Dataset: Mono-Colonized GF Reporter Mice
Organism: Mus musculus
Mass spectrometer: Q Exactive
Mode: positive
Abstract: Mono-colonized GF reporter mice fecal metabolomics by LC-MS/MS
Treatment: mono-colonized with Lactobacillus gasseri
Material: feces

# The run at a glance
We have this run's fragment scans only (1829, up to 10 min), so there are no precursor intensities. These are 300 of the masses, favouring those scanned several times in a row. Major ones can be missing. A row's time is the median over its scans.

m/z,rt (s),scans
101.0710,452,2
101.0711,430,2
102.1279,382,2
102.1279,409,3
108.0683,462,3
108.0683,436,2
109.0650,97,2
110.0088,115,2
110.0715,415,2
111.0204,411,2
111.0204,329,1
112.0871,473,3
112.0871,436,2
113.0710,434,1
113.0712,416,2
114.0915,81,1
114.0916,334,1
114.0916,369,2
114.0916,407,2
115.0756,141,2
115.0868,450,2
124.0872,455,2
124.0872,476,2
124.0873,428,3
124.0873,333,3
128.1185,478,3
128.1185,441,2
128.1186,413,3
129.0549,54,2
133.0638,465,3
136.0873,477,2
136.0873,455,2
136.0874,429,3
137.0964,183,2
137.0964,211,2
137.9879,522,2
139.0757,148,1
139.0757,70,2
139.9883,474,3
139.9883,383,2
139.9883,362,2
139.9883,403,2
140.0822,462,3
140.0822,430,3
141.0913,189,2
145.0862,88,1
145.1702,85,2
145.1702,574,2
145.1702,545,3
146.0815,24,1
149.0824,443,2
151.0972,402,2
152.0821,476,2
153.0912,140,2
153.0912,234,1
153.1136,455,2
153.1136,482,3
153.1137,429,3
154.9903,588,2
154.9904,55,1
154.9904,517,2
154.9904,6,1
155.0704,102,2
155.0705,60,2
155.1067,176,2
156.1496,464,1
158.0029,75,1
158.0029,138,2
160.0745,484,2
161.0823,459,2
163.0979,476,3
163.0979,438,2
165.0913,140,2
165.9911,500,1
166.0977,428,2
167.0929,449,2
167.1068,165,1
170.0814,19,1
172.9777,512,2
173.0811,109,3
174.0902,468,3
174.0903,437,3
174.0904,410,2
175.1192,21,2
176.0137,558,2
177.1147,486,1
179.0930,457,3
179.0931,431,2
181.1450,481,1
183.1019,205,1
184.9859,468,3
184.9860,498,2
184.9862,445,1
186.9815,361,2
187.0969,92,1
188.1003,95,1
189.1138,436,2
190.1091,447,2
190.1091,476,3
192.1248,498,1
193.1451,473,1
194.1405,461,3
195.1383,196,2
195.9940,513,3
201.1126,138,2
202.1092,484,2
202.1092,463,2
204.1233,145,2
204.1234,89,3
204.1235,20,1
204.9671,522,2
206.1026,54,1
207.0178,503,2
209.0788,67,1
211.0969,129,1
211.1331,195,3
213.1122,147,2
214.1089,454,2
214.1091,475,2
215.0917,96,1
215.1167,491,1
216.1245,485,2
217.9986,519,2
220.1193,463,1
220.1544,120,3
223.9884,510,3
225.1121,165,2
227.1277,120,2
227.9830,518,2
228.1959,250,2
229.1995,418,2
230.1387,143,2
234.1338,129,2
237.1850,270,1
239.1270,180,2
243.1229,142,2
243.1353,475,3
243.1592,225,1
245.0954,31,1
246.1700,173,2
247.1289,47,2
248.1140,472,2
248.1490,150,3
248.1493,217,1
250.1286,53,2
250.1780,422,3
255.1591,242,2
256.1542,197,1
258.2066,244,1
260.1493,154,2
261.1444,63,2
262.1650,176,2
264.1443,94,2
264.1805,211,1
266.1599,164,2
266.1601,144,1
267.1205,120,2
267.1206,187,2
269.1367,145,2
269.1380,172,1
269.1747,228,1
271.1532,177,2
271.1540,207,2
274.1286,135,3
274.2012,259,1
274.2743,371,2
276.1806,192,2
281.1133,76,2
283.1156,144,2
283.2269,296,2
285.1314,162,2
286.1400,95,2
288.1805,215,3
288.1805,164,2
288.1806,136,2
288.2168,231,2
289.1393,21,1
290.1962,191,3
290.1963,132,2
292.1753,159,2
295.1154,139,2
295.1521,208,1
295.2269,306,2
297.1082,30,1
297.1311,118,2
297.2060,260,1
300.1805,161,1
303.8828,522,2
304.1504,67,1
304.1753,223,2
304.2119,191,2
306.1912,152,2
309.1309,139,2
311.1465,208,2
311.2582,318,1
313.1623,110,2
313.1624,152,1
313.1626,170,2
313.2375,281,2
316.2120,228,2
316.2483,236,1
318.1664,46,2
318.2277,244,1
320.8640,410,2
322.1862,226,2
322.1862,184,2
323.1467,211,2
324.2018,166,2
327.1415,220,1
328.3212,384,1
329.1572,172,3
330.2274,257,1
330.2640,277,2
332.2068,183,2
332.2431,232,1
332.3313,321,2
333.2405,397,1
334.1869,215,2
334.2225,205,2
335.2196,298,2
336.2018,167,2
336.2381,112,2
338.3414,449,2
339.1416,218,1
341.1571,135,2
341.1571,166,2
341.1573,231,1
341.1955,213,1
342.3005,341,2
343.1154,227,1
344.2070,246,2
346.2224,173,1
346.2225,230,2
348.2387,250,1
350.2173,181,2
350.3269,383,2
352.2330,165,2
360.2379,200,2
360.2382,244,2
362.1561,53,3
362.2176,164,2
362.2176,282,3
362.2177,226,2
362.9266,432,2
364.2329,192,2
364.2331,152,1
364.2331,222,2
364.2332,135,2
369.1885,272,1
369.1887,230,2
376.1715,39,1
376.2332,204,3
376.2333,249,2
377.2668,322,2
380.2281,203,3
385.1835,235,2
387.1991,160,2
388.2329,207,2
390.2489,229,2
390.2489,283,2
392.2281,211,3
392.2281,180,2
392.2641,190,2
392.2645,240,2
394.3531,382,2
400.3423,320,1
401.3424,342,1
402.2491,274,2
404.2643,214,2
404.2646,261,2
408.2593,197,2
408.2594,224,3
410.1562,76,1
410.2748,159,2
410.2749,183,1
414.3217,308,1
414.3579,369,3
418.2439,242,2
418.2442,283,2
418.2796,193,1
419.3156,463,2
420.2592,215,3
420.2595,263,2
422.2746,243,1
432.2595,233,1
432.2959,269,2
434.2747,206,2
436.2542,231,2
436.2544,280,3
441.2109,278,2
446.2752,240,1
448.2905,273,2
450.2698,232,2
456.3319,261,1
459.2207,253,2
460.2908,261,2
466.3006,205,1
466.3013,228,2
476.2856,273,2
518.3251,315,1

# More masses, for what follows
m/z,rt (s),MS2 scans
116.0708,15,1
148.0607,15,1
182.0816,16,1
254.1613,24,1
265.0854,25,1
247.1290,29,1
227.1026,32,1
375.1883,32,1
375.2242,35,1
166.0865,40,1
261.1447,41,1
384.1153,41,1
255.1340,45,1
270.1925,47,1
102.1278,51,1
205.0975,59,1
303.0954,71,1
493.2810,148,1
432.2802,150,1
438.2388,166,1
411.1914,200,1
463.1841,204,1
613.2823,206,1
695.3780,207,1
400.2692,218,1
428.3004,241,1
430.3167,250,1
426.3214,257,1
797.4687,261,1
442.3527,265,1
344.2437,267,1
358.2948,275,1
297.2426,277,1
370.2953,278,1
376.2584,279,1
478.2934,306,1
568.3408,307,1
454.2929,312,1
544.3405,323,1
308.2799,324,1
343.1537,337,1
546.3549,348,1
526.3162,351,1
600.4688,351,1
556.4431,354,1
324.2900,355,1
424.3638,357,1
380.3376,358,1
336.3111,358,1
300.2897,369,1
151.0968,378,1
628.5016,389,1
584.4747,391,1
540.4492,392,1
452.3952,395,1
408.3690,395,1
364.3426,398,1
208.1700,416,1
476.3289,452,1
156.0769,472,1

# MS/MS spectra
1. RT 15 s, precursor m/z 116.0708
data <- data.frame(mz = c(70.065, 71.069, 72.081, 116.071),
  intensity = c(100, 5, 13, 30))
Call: [M+H]+ of C5H9NO2; a weak lead is Proline, O=C(O)C1CCCN1 or something close to it. Confidence 0.52. Likely class: Carboxylic acids and derivatives.
Chance of each structure for C5H9NO2 [M+H]+: Proline, O=C(O)C1CCCN1 0.44 | other 0.56
Peak formulas, by exact mass: m/z 70.065 C4H8N+ loss of CH2O2 | m/z 72.081 C4H10N+ loss of CO2 | m/z 116.071 precursor

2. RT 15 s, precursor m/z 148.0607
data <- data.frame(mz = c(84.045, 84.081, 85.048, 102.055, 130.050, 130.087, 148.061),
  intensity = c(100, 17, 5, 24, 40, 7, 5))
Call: Putatively glutamic acid (C5H9NO4, [M+H]+): NC(CCC(=O)O)C(=O)O Isomers are not excluded.
Peak formulas, by exact mass: m/z 84.045 C4H6NO+ loss of CH2O2 + H2O | m/z 102.055 C4H8NO2+ loss of CH2O2 | m/z 130.050 C5H8NO3+ loss of H2O | m/z 148.061 precursor

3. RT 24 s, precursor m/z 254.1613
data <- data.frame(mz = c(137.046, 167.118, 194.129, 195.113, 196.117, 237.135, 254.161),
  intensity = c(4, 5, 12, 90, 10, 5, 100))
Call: [M+H]+ of C11H19N5O2; a weak lead is Verpacamide A, NC(N)=NCCCC1NC(=O)C2CCCN2C1=O or something close to it. Confidence 0.60.
Peak formulas, by exact mass: m/z 137.046 C5H5N4O+ loss of C6H15NO | m/z 167.118 C9H15N2O+ loss of C2H5N3O | m/z 194.129 C10H16N3O+ loss of CH4N2O | m/z 195.113 C10H15N2O2+ loss of CH5N3 | m/z 237.135 C11H17N4O2+ loss of NH3 | m/z 254.161 precursor

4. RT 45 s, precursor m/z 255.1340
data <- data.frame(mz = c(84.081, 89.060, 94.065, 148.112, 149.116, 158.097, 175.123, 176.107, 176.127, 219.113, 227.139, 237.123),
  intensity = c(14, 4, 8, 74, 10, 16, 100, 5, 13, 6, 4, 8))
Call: [M+H]+ of C12H18N2O4; best candidate, uncertain: pyrraline, NC(CCCCn1c(C=O)ccc1CO)C(=O)O. Confidence 0.69.
Chance of each structure for C12H18N2O4 [M+H]+: pyrraline, NC(CCCCn1c(C=O)ccc1CO)C(=O)O 0.69 | NC(CCCCc1cc(CO)[nH]c1C=O)C(=O)O 0.04 | other 0.27
Peak formulas, by exact mass: m/z 84.081 C5H10N+ loss of C7H9NO4 | m/z 89.060 C4H9O2+ loss of C8H10N2O2 | m/z 94.065 C6H8N+ loss of C6H11NO4 | m/z 148.112 C10H14N+ loss of C2H5NO4 | m/z 158.097 C11H12N+ | m/z 175.123 C11H15N2+ loss of CH4O4 | m/z 176.107 C11H14NO+ loss of CH5NO3 | m/z 219.113 C12H15N2O2+ loss of 2 H2O | m/z 227.139 C11H19N2O3+ loss of CO | m/z 237.123 C12H17N2O3+ loss of H2O

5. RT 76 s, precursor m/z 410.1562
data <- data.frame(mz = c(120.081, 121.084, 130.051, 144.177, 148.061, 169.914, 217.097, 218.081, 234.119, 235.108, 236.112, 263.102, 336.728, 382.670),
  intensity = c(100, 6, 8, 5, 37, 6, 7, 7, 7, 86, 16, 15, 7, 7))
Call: [M+H]+ of C18H23N3O8; a weak lead is Asp-Phe-Glu, NC(CC(=O)O)C(=O)NC(Cc1ccccc1)C(=O)NC(CCC(=O)O)C(=O)O or something close to it. Confidence 0.61.
Peak formulas, by exact mass: m/z 120.081 C8H10N+ | m/z 130.051 C5H8NO3+ | m/z 148.061 C5H10NO4+ | m/z 217.097 C12H13N2O2+ loss of C6H11NO6 | m/z 218.081 C12H12NO3+ loss of C6H12N2O5 | m/z 235.108 C12H15N2O3+ loss of C6H9NO5 | m/z 263.102 C13H15N2O4+ loss of C5H9NO4

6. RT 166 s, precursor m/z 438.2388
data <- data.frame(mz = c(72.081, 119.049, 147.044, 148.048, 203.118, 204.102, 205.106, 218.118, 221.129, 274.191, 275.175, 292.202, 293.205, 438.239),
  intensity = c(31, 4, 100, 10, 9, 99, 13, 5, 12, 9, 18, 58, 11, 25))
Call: Dicoumaroyl Spermidine, C25H31N3O4, [M+H]+, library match (level 2). SMILES O=C(C=Cc1ccc(O)cc1)NCCCCNCCCNC(=O)C=Cc1ccc(O)cc1.
Peak formulas, by exact mass: m/z 72.081 C4H10N+ | m/z 119.049 C8H7O+ (piece *C=Cc1ccc(O)cc1) | m/z 147.044 C9H7O2+ coumaroyl acylium | m/z 203.118 C12H15N2O+ | m/z 204.102 C12H14NO2+ (piece *CCCNC(=O)C=Cc1ccc(O)cc1) | m/z 221.129 C12H17N2O2+ (piece *NCCCNC(=O)C=Cc1ccc(O)cc1) | m/z 274.191 C16H24N3O+ loss of C9H8O3 | m/z 275.175 C16H23N2O2+ loss of C9H9NO2 | m/z 292.202 C16H26N3O2+ loss of C9H6O2 | m/z 438.239 precursor

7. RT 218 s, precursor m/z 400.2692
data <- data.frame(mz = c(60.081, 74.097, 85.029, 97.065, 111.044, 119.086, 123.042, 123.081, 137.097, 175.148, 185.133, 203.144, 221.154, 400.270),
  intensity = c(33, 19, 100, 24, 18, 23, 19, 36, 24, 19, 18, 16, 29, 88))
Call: Fragments are those of a acylcarnitine. Mass fits CAR 14:2;O2, C21H37NO6, as [M+H]+.
Peak formulas, by exact mass: m/z 60.081 C3H10N+ | m/z 74.097 C4H12N+ | m/z 85.029 C4H5O2+ | m/z 97.065 C6H9O+ | m/z 111.044 C6H7O2+ | m/z 119.086 C9H11+ | m/z 137.097 C9H13O+ | m/z 175.148 C13H19+ | m/z 185.133 C14H17+ | m/z 203.144 C14H19O+ | m/z 221.154 C14H21O2+ loss of C7H17NO4 | m/z 400.270 precursor

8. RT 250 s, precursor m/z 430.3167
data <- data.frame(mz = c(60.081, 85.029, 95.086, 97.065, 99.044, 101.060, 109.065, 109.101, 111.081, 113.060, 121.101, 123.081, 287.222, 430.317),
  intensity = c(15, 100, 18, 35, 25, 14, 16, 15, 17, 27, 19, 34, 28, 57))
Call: Level 3: CAR 16:1;O2 | C23H43NO6 | [M+H]+. The places of the oxygens and of any double bond are not determined.
Peak formulas, by exact mass: m/z 60.081 C3H10N+ | m/z 85.029 C4H5O2+ | m/z 95.086 C7H11+ | m/z 97.065 C6H9O+ | m/z 99.044 C5H7O2+ | m/z 101.060 C5H9O2+ | m/z 109.065 C7H9O+ | m/z 109.101 C8H13+ | m/z 111.081 C7H11O+ | m/z 113.060 C6H9O2+ | m/z 287.222 C16H31O4+ loss of C7H13NO2 | m/z 430.317 precursor

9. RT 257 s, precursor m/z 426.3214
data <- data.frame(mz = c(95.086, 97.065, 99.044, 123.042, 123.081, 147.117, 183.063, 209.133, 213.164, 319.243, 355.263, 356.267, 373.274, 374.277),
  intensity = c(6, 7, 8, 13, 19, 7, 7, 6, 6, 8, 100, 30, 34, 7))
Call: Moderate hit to cholic acid, CC(CCC(=O)O)C1CCC2C3C(O)CC4CC(O)CCC4(C)C3CC(O)C12C; C24H40O5 as [M+NH4]+. The formula is firmer than the structure.
Peak formulas, by exact mass: m/z 95.086 C7H11+ | m/z 147.117 C11H15+ | m/z 209.133 C16H17+ | m/z 213.164 C16H21+ | m/z 355.263 C24H35O2+ | m/z 373.274 C24H37O3+ loss of 2 H2O + NH3

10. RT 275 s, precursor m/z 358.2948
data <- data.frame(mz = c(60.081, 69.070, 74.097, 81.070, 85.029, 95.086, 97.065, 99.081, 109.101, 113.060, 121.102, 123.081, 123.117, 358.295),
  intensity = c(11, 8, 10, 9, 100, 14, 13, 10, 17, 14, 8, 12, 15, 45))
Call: Fragments are those of a acylcarnitine. Mass fits CAR 13:0, C20H39NO4, as [M+H]+. Branching and the place of the chain on the backbone are not determined.
Peak formulas, by exact mass: m/z 60.081 C3H10N+ | m/z 69.070 C5H9+ | m/z 74.097 C4H12N+ | m/z 81.070 C6H9+ | m/z 85.029 C4H5O2+ | m/z 95.086 C7H11+ | m/z 97.065 C6H9O+ | m/z 99.081 C6H11O+ | m/z 109.101 C8H13+ | m/z 113.060 C6H9O2+ | m/z 123.117 C9H15+ | m/z 358.295 precursor

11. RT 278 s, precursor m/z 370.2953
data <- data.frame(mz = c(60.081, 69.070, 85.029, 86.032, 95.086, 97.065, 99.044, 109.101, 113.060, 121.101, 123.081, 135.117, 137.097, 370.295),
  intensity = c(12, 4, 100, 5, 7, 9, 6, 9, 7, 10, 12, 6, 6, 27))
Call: CAR 14:1, C21H39NO4, [M+H]+; acylcarnitine by its class-specific fragments. Double-bond position and branching are not determined.
Peak formulas, by exact mass: m/z 60.081 C3H10N+ | m/z 69.070 C5H9+ | m/z 85.029 C4H5O2+ | m/z 95.086 C7H11+ | m/z 97.065 C6H9O+ | m/z 99.044 C5H7O2+ | m/z 109.101 C8H13+ | m/z 113.060 C6H9O2+ | m/z 135.117 C10H15+ | m/z 137.097 C9H13O+ | m/z 370.295 precursor

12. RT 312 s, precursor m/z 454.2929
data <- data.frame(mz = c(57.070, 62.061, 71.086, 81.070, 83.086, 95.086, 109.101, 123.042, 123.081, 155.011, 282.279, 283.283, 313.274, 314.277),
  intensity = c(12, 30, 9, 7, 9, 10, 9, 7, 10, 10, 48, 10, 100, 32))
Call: Lipid: LPE 16:0 (C21H44NO7P, [M+H]+). Branching and the place of the chain on the backbone are not determined.
Peak formulas, by exact mass: m/z 57.070 C4H9+ | m/z 62.061 C2H8NO+ | m/z 71.086 C5H11+ | m/z 81.070 C6H9+ | m/z 83.086 C6H11+ | m/z 95.086 C7H11+ | m/z 109.101 C8H13+ | m/z 155.011 C3H8O5P+ | m/z 282.279 C18H36NO+ loss of C3H9O6P | m/z 313.274 C19H37O3+ loss of C2H8NO4P

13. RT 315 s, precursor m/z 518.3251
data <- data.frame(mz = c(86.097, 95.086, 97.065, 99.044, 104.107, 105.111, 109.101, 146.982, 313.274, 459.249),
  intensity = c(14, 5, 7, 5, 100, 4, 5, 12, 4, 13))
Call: Tentative: LPC 16:0 (C24H50NO7P, [M+Na]+). Branching and the place of the chain on the backbone are not determined.
Peak formulas, by exact mass: m/z 86.097 C5H12N+ | m/z 95.086 C7H11+ | m/z 104.107 C5H14NO+ | m/z 109.101 C8H13+ | m/z 146.982 C2H5NaO4P+ | m/z 313.274 C19H37O3+ | m/z 459.249 C21H41NaO7P+ loss of C3H9N

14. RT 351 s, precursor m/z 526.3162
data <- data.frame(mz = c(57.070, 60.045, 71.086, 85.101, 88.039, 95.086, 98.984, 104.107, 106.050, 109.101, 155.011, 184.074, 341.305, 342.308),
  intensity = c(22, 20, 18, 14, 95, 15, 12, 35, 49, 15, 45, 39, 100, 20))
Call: Tentatively the lipid LPS 18:0 (C24H48NO9P, [M+H]+). Confidence 0.91.
Peak formulas, by exact mass: m/z 57.070 C4H9+ | m/z 60.045 C2H6NO+ | m/z 71.086 C5H11+ | m/z 85.101 C6H13+ | m/z 88.039 C3H6NO2+ | m/z 95.086 C7H11+ | m/z 98.984 H4O4P+ | m/z 104.107 C5H14NO+ | m/z 106.050 C3H8NO3+ | m/z 109.101 C8H13+ | m/z 155.011 C3H8O5P+ | m/z 184.074 C5H15NO4P+ | m/z 341.305 C21H41O3+ loss of C3H8NO6P

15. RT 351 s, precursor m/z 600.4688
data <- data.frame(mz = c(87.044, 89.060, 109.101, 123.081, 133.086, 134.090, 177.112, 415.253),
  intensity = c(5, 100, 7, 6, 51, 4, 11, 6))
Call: Likely Polidocanol, CCCCCCCCCCCCOCCOCCOCCOCCOCCOCCOCCOCCOCCO or a close isomer (C30H62O10, [M+NH4]+). Confidence 0.85. Likely class: Organooxygen compounds.
Peak formulas, by exact mass: m/z 87.044 C4H7O2+ | m/z 89.060 C4H9O2+ | m/z 109.101 C8H13+ | m/z 133.086 C6H13O3+ | m/z 177.112 C8H17O4+ | m/z 415.253 C18H39O10+ loss of C12H27N

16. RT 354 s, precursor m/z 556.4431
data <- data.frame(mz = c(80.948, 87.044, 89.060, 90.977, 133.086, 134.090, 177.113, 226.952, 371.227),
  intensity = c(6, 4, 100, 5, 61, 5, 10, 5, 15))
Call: Likely Octaethylene glycol monododecyl ether, CCCCCCCCCCCCOCCOCCOCCOCCOCCOCCOCCOCCO or a close isomer (C28H58O9, [M+NH4]+). Confidence 0.72.
Peak formulas, by exact mass: m/z 87.044 C4H7O2+ | m/z 89.060 C4H9O2+ | m/z 133.086 C6H13O3+ | m/z 177.113 C8H17O4+ | m/z 371.227 C16H35O9+ loss of C12H27N

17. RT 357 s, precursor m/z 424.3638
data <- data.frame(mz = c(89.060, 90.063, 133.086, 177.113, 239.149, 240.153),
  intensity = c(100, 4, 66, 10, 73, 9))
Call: Likely Laureth-5, CCCCCCCCCCCCOCCOCCOCCOCCOCCO or a close isomer (C22H46O6, [M+NH4]+). Confidence 0.78.
Chance of each structure for C22H46O6 [M+NH4]+: Laureth-5, CCCCCCCCCCCCOCCOCCOCCOCCOCCO 0.49 | CCCCCCCCCCC(C)OCCOCCOCCOCCOCCO 0.17 | CCCCCCCCCC(CC)OCCOCCOCCOCCOCCO 0.09 | CCCCCCCC(CCCC)OCCOCCOCCOCCOCCO 0.04 | other 0.21
Peak formulas, by exact mass: m/z 239.149 C10H23O6+ loss of C12H27N

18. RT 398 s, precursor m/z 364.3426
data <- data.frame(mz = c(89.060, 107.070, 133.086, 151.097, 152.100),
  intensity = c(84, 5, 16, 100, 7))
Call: [M+NH4]+ of C20H42O4; a weak lead is 2-[2-(2-tetradecoxyethoxy)ethoxy]ethanol, CCCCCCCCCCCCCCOCCOCCOCCO or something close to it. Confidence 0.52.
Peak formulas, by exact mass: m/z 107.070 C4H11O3+ | m/z 151.097 C6H15O4+

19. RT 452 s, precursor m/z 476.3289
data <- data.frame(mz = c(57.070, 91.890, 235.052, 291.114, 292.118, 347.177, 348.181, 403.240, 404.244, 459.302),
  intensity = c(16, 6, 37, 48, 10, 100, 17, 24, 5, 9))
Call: [M+NH4]+ of C28H43O3P; best candidate, uncertain: bis(2,4-ditert-butylphenyl) hydrogen phosphite, CC(C)(C)c1ccc(OP(O)Oc2ccc(C(C)(C)C)cc2C(C)(C)C)c(C(C)(C)C)c1. Confidence 0.58.
Chance of each structure for C28H43O3P [M+NH4]+: bis(2,4-ditert-butylphenyl) hydrogen phosphite, CC(C)(C)c1ccc(OP(O)Oc2ccc(C(C)(C)C)cc2C(C)(C)C)c(C(C)(C)C)c1 0.58 | other 0.42
Peak formulas, by exact mass: m/z 57.070 C4H9+ | m/z 235.052 C12H12O3P+ | m/z 291.114 C16H20O3P+ loss of C12H27N | m/z 347.177 C20H28O3P+ loss of C8H19N | m/z 403.240 C24H36O3P+ loss of C4H11N | m/z 459.302 C28H44O3P+ loss of NH3

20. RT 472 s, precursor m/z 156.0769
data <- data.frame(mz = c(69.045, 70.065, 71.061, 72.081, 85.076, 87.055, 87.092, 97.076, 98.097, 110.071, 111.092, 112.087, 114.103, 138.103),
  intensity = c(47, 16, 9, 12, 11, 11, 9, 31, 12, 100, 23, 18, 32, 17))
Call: [M+H]+ of C6H9N3O2; best candidate, uncertain: histidine, NC(Cc1c[nH]cn1)C(=O)O. Confidence 0.63.
Chance of each structure for C6H9N3O2 [M+H]+: histidine, NC(Cc1c[nH]cn1)C(=O)O 0.63 | other 0.37
Peak formulas, by exact mass: m/z 69.045 C3H5N2+ loss of C3H5NO2 | m/z 70.065 C4H8N+ loss of C2H2N2O2 | m/z 71.061 C3H7N2+ loss of C3H3NO2 | m/z 72.081 C4H10N+ loss of C2N2O2 | m/z 85.076 C4H9N2+ loss of C2HNO2 | m/z 87.055 C3H7N2O+ loss of C3H3NO | m/z 97.076 C5H9N2+ loss of CHNO2 | m/z 110.071 C5H8N3+ loss of CH2O2 | m/z 112.087 C5H10N3+ loss of CO2

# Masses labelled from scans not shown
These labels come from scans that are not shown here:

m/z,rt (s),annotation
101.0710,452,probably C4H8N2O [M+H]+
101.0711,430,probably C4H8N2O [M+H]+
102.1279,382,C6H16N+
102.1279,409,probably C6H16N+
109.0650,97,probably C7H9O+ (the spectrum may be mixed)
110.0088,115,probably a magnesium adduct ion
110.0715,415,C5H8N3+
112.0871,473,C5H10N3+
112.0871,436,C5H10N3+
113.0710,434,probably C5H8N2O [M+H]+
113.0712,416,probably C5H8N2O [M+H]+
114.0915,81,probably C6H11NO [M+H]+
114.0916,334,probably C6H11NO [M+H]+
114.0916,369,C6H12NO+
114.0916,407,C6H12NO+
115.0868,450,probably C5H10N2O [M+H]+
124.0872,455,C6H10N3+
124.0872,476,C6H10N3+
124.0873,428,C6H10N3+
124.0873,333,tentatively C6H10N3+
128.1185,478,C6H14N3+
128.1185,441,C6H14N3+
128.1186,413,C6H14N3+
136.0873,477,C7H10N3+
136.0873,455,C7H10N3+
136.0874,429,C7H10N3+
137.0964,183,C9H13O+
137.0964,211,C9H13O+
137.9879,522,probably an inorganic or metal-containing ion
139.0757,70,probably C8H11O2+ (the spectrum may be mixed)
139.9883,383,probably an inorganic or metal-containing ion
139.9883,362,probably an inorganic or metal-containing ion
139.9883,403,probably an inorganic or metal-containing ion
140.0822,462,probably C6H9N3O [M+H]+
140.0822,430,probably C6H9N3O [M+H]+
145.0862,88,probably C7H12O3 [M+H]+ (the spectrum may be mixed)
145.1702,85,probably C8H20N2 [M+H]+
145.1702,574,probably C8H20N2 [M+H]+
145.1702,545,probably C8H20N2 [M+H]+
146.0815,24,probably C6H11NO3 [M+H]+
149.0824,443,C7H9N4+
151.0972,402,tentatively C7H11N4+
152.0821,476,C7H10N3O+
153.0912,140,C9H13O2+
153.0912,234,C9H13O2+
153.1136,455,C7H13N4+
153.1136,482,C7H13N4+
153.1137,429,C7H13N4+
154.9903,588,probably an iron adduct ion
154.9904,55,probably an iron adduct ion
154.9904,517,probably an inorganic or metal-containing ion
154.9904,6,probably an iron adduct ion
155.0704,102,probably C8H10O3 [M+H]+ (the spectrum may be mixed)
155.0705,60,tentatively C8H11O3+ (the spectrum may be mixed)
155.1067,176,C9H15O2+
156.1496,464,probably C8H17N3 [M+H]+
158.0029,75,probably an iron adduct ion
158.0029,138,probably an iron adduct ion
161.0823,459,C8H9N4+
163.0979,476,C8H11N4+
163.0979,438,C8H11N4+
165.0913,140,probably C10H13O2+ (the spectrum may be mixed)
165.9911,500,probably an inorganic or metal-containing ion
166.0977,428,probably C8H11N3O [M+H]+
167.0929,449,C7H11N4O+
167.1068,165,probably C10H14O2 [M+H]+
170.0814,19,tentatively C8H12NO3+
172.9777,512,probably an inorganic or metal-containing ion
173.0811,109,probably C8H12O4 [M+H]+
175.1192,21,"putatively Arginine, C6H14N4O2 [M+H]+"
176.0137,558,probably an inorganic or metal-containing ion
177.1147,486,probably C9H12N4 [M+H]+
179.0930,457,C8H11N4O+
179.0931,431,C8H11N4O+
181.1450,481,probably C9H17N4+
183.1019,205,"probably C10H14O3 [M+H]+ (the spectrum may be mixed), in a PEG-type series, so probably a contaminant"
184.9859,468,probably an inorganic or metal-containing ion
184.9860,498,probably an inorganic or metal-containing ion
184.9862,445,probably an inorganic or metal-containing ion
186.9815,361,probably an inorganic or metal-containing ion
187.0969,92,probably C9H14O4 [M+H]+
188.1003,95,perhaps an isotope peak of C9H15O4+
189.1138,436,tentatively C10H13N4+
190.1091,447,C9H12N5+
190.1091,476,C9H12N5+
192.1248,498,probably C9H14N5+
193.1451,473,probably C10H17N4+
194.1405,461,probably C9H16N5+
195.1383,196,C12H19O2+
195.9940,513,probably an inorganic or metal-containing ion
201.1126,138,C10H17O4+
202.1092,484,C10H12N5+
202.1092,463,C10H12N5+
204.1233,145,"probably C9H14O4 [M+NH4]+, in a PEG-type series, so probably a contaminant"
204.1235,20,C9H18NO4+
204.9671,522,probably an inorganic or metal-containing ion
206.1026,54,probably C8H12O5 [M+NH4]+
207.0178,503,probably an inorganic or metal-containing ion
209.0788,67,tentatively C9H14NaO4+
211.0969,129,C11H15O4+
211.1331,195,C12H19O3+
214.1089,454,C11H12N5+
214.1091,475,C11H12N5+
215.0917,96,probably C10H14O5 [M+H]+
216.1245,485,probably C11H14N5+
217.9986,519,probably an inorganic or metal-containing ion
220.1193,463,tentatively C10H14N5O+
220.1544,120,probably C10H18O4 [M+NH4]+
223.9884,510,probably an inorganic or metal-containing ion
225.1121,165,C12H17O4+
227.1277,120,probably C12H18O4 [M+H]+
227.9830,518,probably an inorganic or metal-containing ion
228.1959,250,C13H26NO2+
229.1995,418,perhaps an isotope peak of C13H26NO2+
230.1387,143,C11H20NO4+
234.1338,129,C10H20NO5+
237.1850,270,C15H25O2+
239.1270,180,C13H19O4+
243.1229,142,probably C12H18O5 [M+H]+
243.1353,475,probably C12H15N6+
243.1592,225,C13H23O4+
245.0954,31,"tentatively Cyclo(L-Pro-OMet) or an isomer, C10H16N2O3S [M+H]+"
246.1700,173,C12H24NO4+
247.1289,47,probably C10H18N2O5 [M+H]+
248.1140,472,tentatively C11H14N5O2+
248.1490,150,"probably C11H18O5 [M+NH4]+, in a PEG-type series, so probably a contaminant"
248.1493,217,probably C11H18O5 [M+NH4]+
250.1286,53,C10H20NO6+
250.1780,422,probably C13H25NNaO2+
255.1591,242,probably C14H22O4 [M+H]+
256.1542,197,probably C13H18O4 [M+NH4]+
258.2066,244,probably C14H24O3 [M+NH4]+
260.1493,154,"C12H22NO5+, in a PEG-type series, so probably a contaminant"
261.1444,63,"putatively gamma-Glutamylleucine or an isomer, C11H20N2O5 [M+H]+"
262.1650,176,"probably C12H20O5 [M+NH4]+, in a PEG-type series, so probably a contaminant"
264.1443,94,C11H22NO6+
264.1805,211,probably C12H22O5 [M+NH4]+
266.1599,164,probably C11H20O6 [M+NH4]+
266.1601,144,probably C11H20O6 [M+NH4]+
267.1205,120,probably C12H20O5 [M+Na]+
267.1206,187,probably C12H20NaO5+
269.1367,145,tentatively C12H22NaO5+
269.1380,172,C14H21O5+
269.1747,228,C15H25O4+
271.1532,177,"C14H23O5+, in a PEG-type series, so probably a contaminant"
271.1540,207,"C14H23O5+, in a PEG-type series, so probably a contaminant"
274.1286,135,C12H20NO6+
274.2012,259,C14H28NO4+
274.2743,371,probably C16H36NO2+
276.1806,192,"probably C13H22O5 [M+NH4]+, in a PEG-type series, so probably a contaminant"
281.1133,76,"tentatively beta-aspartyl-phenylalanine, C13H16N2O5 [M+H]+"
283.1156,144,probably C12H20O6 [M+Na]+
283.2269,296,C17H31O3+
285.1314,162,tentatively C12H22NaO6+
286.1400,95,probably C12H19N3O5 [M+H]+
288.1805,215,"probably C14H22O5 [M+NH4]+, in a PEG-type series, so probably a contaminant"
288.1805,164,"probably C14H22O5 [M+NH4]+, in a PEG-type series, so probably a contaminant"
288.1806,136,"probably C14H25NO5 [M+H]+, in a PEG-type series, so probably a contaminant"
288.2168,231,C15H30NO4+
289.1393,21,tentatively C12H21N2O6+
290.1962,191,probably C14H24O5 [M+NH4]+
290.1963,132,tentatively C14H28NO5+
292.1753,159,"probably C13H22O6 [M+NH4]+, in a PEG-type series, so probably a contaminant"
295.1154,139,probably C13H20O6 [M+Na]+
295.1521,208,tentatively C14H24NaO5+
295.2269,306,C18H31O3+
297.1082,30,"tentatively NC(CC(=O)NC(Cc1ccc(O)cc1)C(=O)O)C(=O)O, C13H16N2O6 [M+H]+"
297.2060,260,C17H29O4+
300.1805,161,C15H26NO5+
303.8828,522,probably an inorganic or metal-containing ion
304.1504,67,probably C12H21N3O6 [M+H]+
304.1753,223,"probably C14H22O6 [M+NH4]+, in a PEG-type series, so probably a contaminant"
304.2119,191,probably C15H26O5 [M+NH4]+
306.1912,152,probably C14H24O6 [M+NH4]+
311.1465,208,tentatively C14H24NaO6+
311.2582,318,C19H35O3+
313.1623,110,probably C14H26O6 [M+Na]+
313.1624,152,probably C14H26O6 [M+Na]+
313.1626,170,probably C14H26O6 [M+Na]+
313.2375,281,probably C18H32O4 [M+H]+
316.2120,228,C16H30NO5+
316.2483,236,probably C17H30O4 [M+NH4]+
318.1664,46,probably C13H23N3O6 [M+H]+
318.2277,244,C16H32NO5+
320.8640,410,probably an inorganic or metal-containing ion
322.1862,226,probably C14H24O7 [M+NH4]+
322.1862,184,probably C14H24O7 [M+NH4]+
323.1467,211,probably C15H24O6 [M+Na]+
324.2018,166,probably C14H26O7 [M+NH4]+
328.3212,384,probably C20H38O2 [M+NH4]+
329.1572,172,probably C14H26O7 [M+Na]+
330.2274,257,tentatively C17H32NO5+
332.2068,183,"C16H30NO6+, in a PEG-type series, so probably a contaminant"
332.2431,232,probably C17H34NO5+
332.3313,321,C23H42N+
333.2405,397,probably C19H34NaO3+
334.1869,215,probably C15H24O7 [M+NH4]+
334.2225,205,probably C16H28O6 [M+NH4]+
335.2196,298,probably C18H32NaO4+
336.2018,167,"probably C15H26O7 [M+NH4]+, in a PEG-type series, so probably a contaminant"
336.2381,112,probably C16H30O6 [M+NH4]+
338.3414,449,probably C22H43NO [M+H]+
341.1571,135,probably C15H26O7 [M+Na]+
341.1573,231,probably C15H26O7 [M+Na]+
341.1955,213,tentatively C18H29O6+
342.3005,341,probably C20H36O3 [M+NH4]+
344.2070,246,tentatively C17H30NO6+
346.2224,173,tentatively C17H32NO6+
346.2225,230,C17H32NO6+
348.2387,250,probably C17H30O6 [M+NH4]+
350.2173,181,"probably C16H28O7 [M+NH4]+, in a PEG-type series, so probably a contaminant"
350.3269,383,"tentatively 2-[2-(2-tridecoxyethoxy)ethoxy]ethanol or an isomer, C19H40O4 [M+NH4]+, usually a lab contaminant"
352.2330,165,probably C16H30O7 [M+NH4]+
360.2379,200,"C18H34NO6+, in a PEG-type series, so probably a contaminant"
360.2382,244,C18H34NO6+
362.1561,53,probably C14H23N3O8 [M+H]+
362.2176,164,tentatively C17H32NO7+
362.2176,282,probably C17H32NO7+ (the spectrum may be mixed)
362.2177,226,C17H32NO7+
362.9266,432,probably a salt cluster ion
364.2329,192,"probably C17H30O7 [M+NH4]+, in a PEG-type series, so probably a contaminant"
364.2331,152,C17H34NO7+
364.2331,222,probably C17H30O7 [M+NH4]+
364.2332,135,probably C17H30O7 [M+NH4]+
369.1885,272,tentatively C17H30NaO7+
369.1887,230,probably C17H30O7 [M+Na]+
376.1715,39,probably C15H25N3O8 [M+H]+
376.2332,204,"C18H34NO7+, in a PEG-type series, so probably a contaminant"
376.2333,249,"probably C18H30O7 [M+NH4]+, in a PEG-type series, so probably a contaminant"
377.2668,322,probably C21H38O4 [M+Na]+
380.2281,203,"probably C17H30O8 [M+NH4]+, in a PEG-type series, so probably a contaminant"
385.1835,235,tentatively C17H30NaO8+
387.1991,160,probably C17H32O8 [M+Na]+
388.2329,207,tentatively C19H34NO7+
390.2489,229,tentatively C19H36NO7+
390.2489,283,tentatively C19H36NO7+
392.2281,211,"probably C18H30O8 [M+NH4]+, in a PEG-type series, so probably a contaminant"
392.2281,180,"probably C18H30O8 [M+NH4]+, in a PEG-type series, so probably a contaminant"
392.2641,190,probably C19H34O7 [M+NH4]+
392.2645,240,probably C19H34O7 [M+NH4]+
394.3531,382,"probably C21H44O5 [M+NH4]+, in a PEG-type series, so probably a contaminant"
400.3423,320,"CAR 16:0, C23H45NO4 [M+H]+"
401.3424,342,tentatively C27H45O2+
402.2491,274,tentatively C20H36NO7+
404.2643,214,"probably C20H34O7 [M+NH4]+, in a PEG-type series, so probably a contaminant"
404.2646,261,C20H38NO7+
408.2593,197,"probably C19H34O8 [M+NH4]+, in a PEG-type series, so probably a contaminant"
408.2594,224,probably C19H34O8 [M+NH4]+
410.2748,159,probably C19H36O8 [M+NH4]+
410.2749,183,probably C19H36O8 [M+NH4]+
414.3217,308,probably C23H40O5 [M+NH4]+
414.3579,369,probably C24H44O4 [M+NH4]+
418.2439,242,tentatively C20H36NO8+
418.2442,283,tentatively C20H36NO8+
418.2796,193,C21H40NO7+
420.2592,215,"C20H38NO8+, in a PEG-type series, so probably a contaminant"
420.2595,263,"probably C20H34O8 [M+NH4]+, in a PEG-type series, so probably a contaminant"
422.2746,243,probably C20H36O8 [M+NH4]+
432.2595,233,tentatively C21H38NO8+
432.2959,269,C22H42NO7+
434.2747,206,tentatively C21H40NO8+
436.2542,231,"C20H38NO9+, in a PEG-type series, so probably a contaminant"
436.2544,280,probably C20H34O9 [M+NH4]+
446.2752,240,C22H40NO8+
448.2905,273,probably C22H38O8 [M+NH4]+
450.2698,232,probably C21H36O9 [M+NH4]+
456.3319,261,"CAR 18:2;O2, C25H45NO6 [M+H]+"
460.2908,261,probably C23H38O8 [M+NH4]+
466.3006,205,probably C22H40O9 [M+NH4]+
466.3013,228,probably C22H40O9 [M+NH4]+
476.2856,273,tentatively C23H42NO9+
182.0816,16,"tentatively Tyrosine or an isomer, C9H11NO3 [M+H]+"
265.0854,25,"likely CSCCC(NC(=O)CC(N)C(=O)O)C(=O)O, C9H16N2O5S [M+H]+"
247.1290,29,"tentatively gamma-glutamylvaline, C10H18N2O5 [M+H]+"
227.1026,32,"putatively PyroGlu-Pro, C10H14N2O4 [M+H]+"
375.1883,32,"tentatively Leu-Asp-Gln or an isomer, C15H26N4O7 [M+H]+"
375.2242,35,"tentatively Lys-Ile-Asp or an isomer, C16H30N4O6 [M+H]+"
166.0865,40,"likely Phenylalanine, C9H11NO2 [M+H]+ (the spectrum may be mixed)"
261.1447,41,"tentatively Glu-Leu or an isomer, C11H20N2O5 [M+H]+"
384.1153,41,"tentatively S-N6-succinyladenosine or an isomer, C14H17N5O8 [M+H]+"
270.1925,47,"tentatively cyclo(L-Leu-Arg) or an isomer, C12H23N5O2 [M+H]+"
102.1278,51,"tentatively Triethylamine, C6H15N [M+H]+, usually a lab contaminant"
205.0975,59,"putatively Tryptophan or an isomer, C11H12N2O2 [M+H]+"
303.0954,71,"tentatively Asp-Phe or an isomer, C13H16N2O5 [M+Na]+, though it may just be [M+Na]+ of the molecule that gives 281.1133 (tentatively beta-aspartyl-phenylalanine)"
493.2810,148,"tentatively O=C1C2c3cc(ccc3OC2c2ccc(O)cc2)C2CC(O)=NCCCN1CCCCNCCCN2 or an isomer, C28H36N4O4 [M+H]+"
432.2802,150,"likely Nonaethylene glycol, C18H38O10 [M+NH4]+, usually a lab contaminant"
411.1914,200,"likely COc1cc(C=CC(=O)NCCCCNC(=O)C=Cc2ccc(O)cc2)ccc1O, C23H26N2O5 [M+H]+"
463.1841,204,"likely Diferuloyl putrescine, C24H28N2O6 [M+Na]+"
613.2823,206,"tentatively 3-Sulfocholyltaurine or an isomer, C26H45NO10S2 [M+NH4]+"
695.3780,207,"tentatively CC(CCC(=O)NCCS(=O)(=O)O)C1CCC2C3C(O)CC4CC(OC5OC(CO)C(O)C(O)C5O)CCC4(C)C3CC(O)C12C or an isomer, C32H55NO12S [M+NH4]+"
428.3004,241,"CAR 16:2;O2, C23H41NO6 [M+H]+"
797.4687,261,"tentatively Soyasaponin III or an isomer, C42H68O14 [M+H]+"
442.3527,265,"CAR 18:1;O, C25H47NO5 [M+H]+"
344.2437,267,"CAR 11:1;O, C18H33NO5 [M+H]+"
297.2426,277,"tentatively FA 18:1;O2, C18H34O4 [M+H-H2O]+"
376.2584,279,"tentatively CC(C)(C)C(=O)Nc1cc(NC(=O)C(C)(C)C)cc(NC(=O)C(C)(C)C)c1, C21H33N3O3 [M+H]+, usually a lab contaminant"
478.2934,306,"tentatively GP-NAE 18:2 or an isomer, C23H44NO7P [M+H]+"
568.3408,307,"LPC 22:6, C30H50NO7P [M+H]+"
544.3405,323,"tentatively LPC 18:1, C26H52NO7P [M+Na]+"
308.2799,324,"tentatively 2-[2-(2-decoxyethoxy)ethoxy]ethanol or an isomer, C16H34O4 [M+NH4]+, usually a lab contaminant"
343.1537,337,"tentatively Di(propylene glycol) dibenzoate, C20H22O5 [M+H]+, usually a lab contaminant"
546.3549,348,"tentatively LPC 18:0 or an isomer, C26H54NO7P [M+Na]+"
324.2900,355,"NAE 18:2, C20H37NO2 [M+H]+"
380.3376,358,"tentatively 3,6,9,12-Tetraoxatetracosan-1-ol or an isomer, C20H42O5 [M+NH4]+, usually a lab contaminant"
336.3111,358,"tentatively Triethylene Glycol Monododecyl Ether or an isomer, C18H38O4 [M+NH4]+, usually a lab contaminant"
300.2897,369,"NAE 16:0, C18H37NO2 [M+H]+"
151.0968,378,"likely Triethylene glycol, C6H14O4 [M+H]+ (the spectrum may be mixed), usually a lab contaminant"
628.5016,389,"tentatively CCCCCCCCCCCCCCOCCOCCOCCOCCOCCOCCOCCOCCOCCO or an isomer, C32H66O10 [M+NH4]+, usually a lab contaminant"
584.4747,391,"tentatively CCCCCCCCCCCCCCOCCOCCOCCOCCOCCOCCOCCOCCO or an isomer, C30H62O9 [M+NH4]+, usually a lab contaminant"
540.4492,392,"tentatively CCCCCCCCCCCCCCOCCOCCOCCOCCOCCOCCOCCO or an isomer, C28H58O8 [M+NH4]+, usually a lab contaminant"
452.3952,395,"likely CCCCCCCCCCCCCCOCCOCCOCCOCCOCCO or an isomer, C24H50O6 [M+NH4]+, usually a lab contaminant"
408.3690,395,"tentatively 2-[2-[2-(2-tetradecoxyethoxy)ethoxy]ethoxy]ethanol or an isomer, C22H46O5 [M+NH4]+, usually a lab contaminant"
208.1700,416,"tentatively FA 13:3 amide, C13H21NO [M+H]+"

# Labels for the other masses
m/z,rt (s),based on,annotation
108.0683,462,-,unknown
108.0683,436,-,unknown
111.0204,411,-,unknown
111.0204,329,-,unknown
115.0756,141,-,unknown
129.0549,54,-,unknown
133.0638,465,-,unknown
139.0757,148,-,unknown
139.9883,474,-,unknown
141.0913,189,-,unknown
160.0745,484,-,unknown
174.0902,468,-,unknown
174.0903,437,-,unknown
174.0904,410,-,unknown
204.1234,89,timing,probably [M+NH4]+ of the molecule that gives 187.0969 (C9H14O4)
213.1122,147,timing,"probably [M+H-H2O]+ of the molecule that gives 248.1490 (C11H18O5), in a PEG-type series, so probably a contaminant"
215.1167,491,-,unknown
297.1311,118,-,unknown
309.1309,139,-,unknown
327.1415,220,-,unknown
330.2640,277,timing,probably [M+NH4]+ of the molecule that gives 313.2375 (C18H32O4)
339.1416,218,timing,probably [M+Na]+ of the molecule that gives 334.1869 (C15H24O7)
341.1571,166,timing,"probably [M+Na]+ of the molecule that gives 336.2018 (C15H26O7), in a PEG-type series, so probably a contaminant"
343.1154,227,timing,probably [M+K]+ of the molecule that gives 322.1862 (C14H24O7)
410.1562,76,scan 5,"tentatively Asp-Phe-Glu or an isomer, C18H23N3O8 [M+H]+"
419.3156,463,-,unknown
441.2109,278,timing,probably [M+Na]+ of the molecule that gives 436.2544 (C20H34O9)
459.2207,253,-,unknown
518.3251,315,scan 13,"tentatively LPC 16:0 or an isomer, C24H50NO7P [M+Na]+"
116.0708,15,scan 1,"tentatively Proline or an isomer, C5H9NO2 [M+H]+"
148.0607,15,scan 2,"putatively glutamic acid, C5H9NO4 [M+H]+"
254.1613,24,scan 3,"tentatively Verpacamide A or an isomer, C11H19N5O2 [M+H]+"
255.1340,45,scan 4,"tentatively pyrraline, C12H18N2O4 [M+H]+"
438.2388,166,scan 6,"putatively Dicoumaroyl Spermidine, C25H31N3O4 [M+H]+"
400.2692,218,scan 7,"CAR 14:2;O2, C21H37NO6 [M+H]+"
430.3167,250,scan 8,"CAR 16:1;O2, C23H43NO6 [M+H]+"
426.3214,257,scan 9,"tentatively cholic acid or an isomer, C24H40O5 [M+NH4]+"
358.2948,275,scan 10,"CAR 13:0, C20H39NO4 [M+H]+"
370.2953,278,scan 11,"CAR 14:1, C21H39NO4 [M+H]+"
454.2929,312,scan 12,"LPE 16:0, C21H44NO7P [M+H]+"
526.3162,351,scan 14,"tentatively LPS 18:0, C24H48NO9P [M+H]+"
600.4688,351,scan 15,"likely Polidocanol or an isomer, C30H62O10 [M+NH4]+, usually a lab contaminant"
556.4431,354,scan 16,"likely Octaethylene glycol monododecyl ether or an isomer, C28H58O9 [M+NH4]+, usually a lab contaminant"
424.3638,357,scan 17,"likely Laureth-5 or an isomer, C22H46O6 [M+NH4]+, usually a lab contaminant"
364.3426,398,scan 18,"tentatively 2-[2-(2-tetradecoxyethoxy)ethoxy]ethanol or an isomer, C20H42O4 [M+NH4]+, usually a lab contaminant"
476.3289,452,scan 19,"tentatively bis(2,4-ditert-butylphenyl) hydrogen phosphite, C28H43O3P [M+NH4]+, usually a lab contaminant"
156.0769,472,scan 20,"tentatively histidine, C6H9N3O2 [M+H]+"

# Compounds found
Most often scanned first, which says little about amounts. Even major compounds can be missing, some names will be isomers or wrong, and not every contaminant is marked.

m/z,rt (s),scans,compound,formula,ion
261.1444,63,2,putatively gamma-Glutamylleucine or an isomer,C11H20N2O5,[M+H]+
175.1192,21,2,putatively Arginine,C6H14N4O2,[M+H]+
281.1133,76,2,tentatively beta-aspartyl-phenylalanine,C13H16N2O5,[M+H]+
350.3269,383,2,"tentatively 2-[2-(2-tridecoxyethoxy)ethoxy]ethanol or an isomer, usually a lab contaminant",C19H40O4,[M+NH4]+
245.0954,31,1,tentatively Cyclo(L-Pro-OMet) or an isomer,C10H16N2O3S,[M+H]+
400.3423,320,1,CAR 16:0,C23H45NO4,[M+H]+
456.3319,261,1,CAR 18:2;O2,C25H45NO6,[M+H]+
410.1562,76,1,tentatively Asp-Phe-Glu or an isomer,C18H23N3O8,[M+H]+
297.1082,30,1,tentatively NC(CC(=O)NC(Cc1ccc(O)cc1)C(=O)O)C(=O)O,C13H16N2O6,[M+H]+
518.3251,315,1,tentatively LPC 16:0 or an isomer,C24H50NO7P,[M+Na]+
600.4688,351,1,"likely Polidocanol or an isomer, usually a lab contaminant",C30H62O10,[M+NH4]+
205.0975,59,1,putatively Tryptophan or an isomer,C11H12N2O2,[M+H]+
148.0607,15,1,putatively glutamic acid,C5H9NO4,[M+H]+
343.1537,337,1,"tentatively Di(propylene glycol) dibenzoate, usually a lab contaminant",C20H22O5,[M+H]+
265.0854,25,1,likely CSCCC(NC(=O)CC(N)C(=O)O)C(=O)O,C9H16N2O5S,[M+H]+
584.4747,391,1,"tentatively CCCCCCCCCCCCCCOCCOCCOCCOCCOCCOCCOCCOCCO or an isomer, usually a lab contaminant",C30H62O9,[M+NH4]+
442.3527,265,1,CAR 18:1;O,C25H47NO5,[M+H]+
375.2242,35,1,tentatively Lys-Ile-Asp or an isomer,C16H30N4O6,[M+H]+
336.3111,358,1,"tentatively Triethylene Glycol Monododecyl Ether or an isomer, usually a lab contaminant",C18H38O4,[M+NH4]+
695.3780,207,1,tentatively CC(CCC(=O)NCCS(=O)(=O)O)C1CCC2C3C(O)CC4CC(OC5OC(CO)C(O)C(O)C5O)CCC4(C)C3CC(O)C12C or an isomer,C32H55NO12S,[M+NH4]+
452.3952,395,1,"likely CCCCCCCCCCCCCCOCCOCCOCCOCCOCCO or an isomer, usually a lab contaminant",C24H50O6,[M+NH4]+
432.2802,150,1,"likely Nonaethylene glycol, usually a lab contaminant",C18H38O10,[M+NH4]+
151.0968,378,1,"likely Triethylene glycol (the spectrum may be mixed), usually a lab contaminant",C6H14O4,[M+H]+
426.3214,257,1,tentatively cholic acid or an isomer,C24H40O5,[M+NH4]+
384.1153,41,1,tentatively S-N6-succinyladenosine or an isomer,C14H17N5O8,[M+H]+
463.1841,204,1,likely Diferuloyl putrescine,C24H28N2O6,[M+Na]+
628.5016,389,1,"tentatively CCCCCCCCCCCCCCOCCOCCOCCOCCOCCOCCOCCOCCOCCO or an isomer, usually a lab contaminant",C32H66O10,[M+NH4]+
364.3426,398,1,"tentatively 2-[2-(2-tetradecoxyethoxy)ethoxy]ethanol or an isomer, usually a lab contaminant",C20H42O4,[M+NH4]+
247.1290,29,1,tentatively gamma-glutamylvaline,C10H18N2O5,[M+H]+
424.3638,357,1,"likely Laureth-5 or an isomer, usually a lab contaminant",C22H46O6,[M+NH4]+
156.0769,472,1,tentatively histidine,C6H9N3O2,[M+H]+
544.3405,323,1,tentatively LPC 18:1,C26H52NO7P,[M+Na]+
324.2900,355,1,NAE 18:2,C20H37NO2,[M+H]+
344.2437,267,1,CAR 11:1;O,C18H33NO5,[M+H]+
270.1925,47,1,tentatively cyclo(L-Leu-Arg) or an isomer,C12H23N5O2,[M+H]+
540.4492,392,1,"tentatively CCCCCCCCCCCCCCOCCOCCOCCOCCOCCOCCOCCO or an isomer, usually a lab contaminant",C28H58O8,[M+NH4]+
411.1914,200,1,likely COc1cc(C=CC(=O)NCCCCNC(=O)C=Cc2ccc(O)cc2)ccc1O,C23H26N2O5,[M+H]+
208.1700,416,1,tentatively FA 13:3 amide,C13H21NO,[M+H]+
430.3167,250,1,CAR 16:1;O2,C23H43NO6,[M+H]+
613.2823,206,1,tentatively 3-Sulfocholyltaurine or an isomer,C26H45NO10S2,[M+NH4]+
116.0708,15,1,tentatively Proline or an isomer,C5H9NO2,[M+H]+
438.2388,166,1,putatively Dicoumaroyl Spermidine,C25H31N3O4,[M+H]+
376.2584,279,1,"tentatively CC(C)(C)C(=O)Nc1cc(NC(=O)C(C)(C)C)cc(NC(=O)C(C)(C)C)c1, usually a lab contaminant",C21H33N3O3,[M+H]+
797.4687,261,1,tentatively Soyasaponin III or an isomer,C42H68O14,[M+H]+
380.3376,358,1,"tentatively 3,6,9,12-Tetraoxatetracosan-1-ol or an isomer, usually a lab contaminant",C20H42O5,[M+NH4]+
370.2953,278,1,CAR 14:1,C21H39NO4,[M+H]+
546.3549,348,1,tentatively LPC 18:0 or an isomer,C26H54NO7P,[M+Na]+
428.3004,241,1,CAR 16:2;O2,C23H41NO6,[M+H]+
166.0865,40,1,likely Phenylalanine (the spectrum may be mixed),C9H11NO2,[M+H]+
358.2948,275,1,CAR 13:0,C20H39NO4,[M+H]+
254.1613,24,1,tentatively Verpacamide A or an isomer,C11H19N5O2,[M+H]+
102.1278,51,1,"tentatively Triethylamine, usually a lab contaminant",C6H15N,[M+H]+
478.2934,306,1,tentatively GP-NAE 18:2 or an isomer,C23H44NO7P,[M+H]+
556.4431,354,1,"likely Octaethylene glycol monododecyl ether or an isomer, usually a lab contaminant",C28H58O9,[M+NH4]+
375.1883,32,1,tentatively Leu-Asp-Gln or an isomer,C15H26N4O7,[M+H]+
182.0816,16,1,tentatively Tyrosine or an isomer,C9H11NO3,[M+H]+
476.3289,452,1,"tentatively bis(2,4-ditert-butylphenyl) hydrogen phosphite, usually a lab contaminant",C28H43O3P,[M+NH4]+
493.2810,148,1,tentatively O=C1C2c3cc(ccc3OC2c2ccc(O)cc2)C2CC(O)=NCCCN1CCCCNCCCN2 or an isomer,C28H36N4O4,[M+H]+
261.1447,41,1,tentatively Glu-Leu or an isomer,C11H20N2O5,[M+H]+
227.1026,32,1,putatively PyroGlu-Pro,C10H14N2O4,[M+H]+
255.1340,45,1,tentatively pyrraline,C12H18N2O4,[M+H]+
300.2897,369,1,NAE 16:0,C18H37NO2,[M+H]+
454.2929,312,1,LPE 16:0,C21H44NO7P,[M+H]+
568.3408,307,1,LPC 22:6,C30H50NO7P,[M+H]+
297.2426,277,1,tentatively FA 18:1;O2,C18H34O4,[M+H-H2O]+
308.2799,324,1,"tentatively 2-[2-(2-decoxyethoxy)ethoxy]ethanol or an isomer, usually a lab contaminant",C16H34O4,[M+NH4]+
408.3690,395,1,"tentatively 2-[2-[2-(2-tetradecoxyethoxy)ethoxy]ethoxy]ethanol or an isomer, usually a lab contaminant",C22H46O5,[M+NH4]+
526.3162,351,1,tentatively LPS 18:0,C24H48NO9P,[M+H]+
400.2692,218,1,CAR 14:2;O2,C21H37NO6,[M+H]+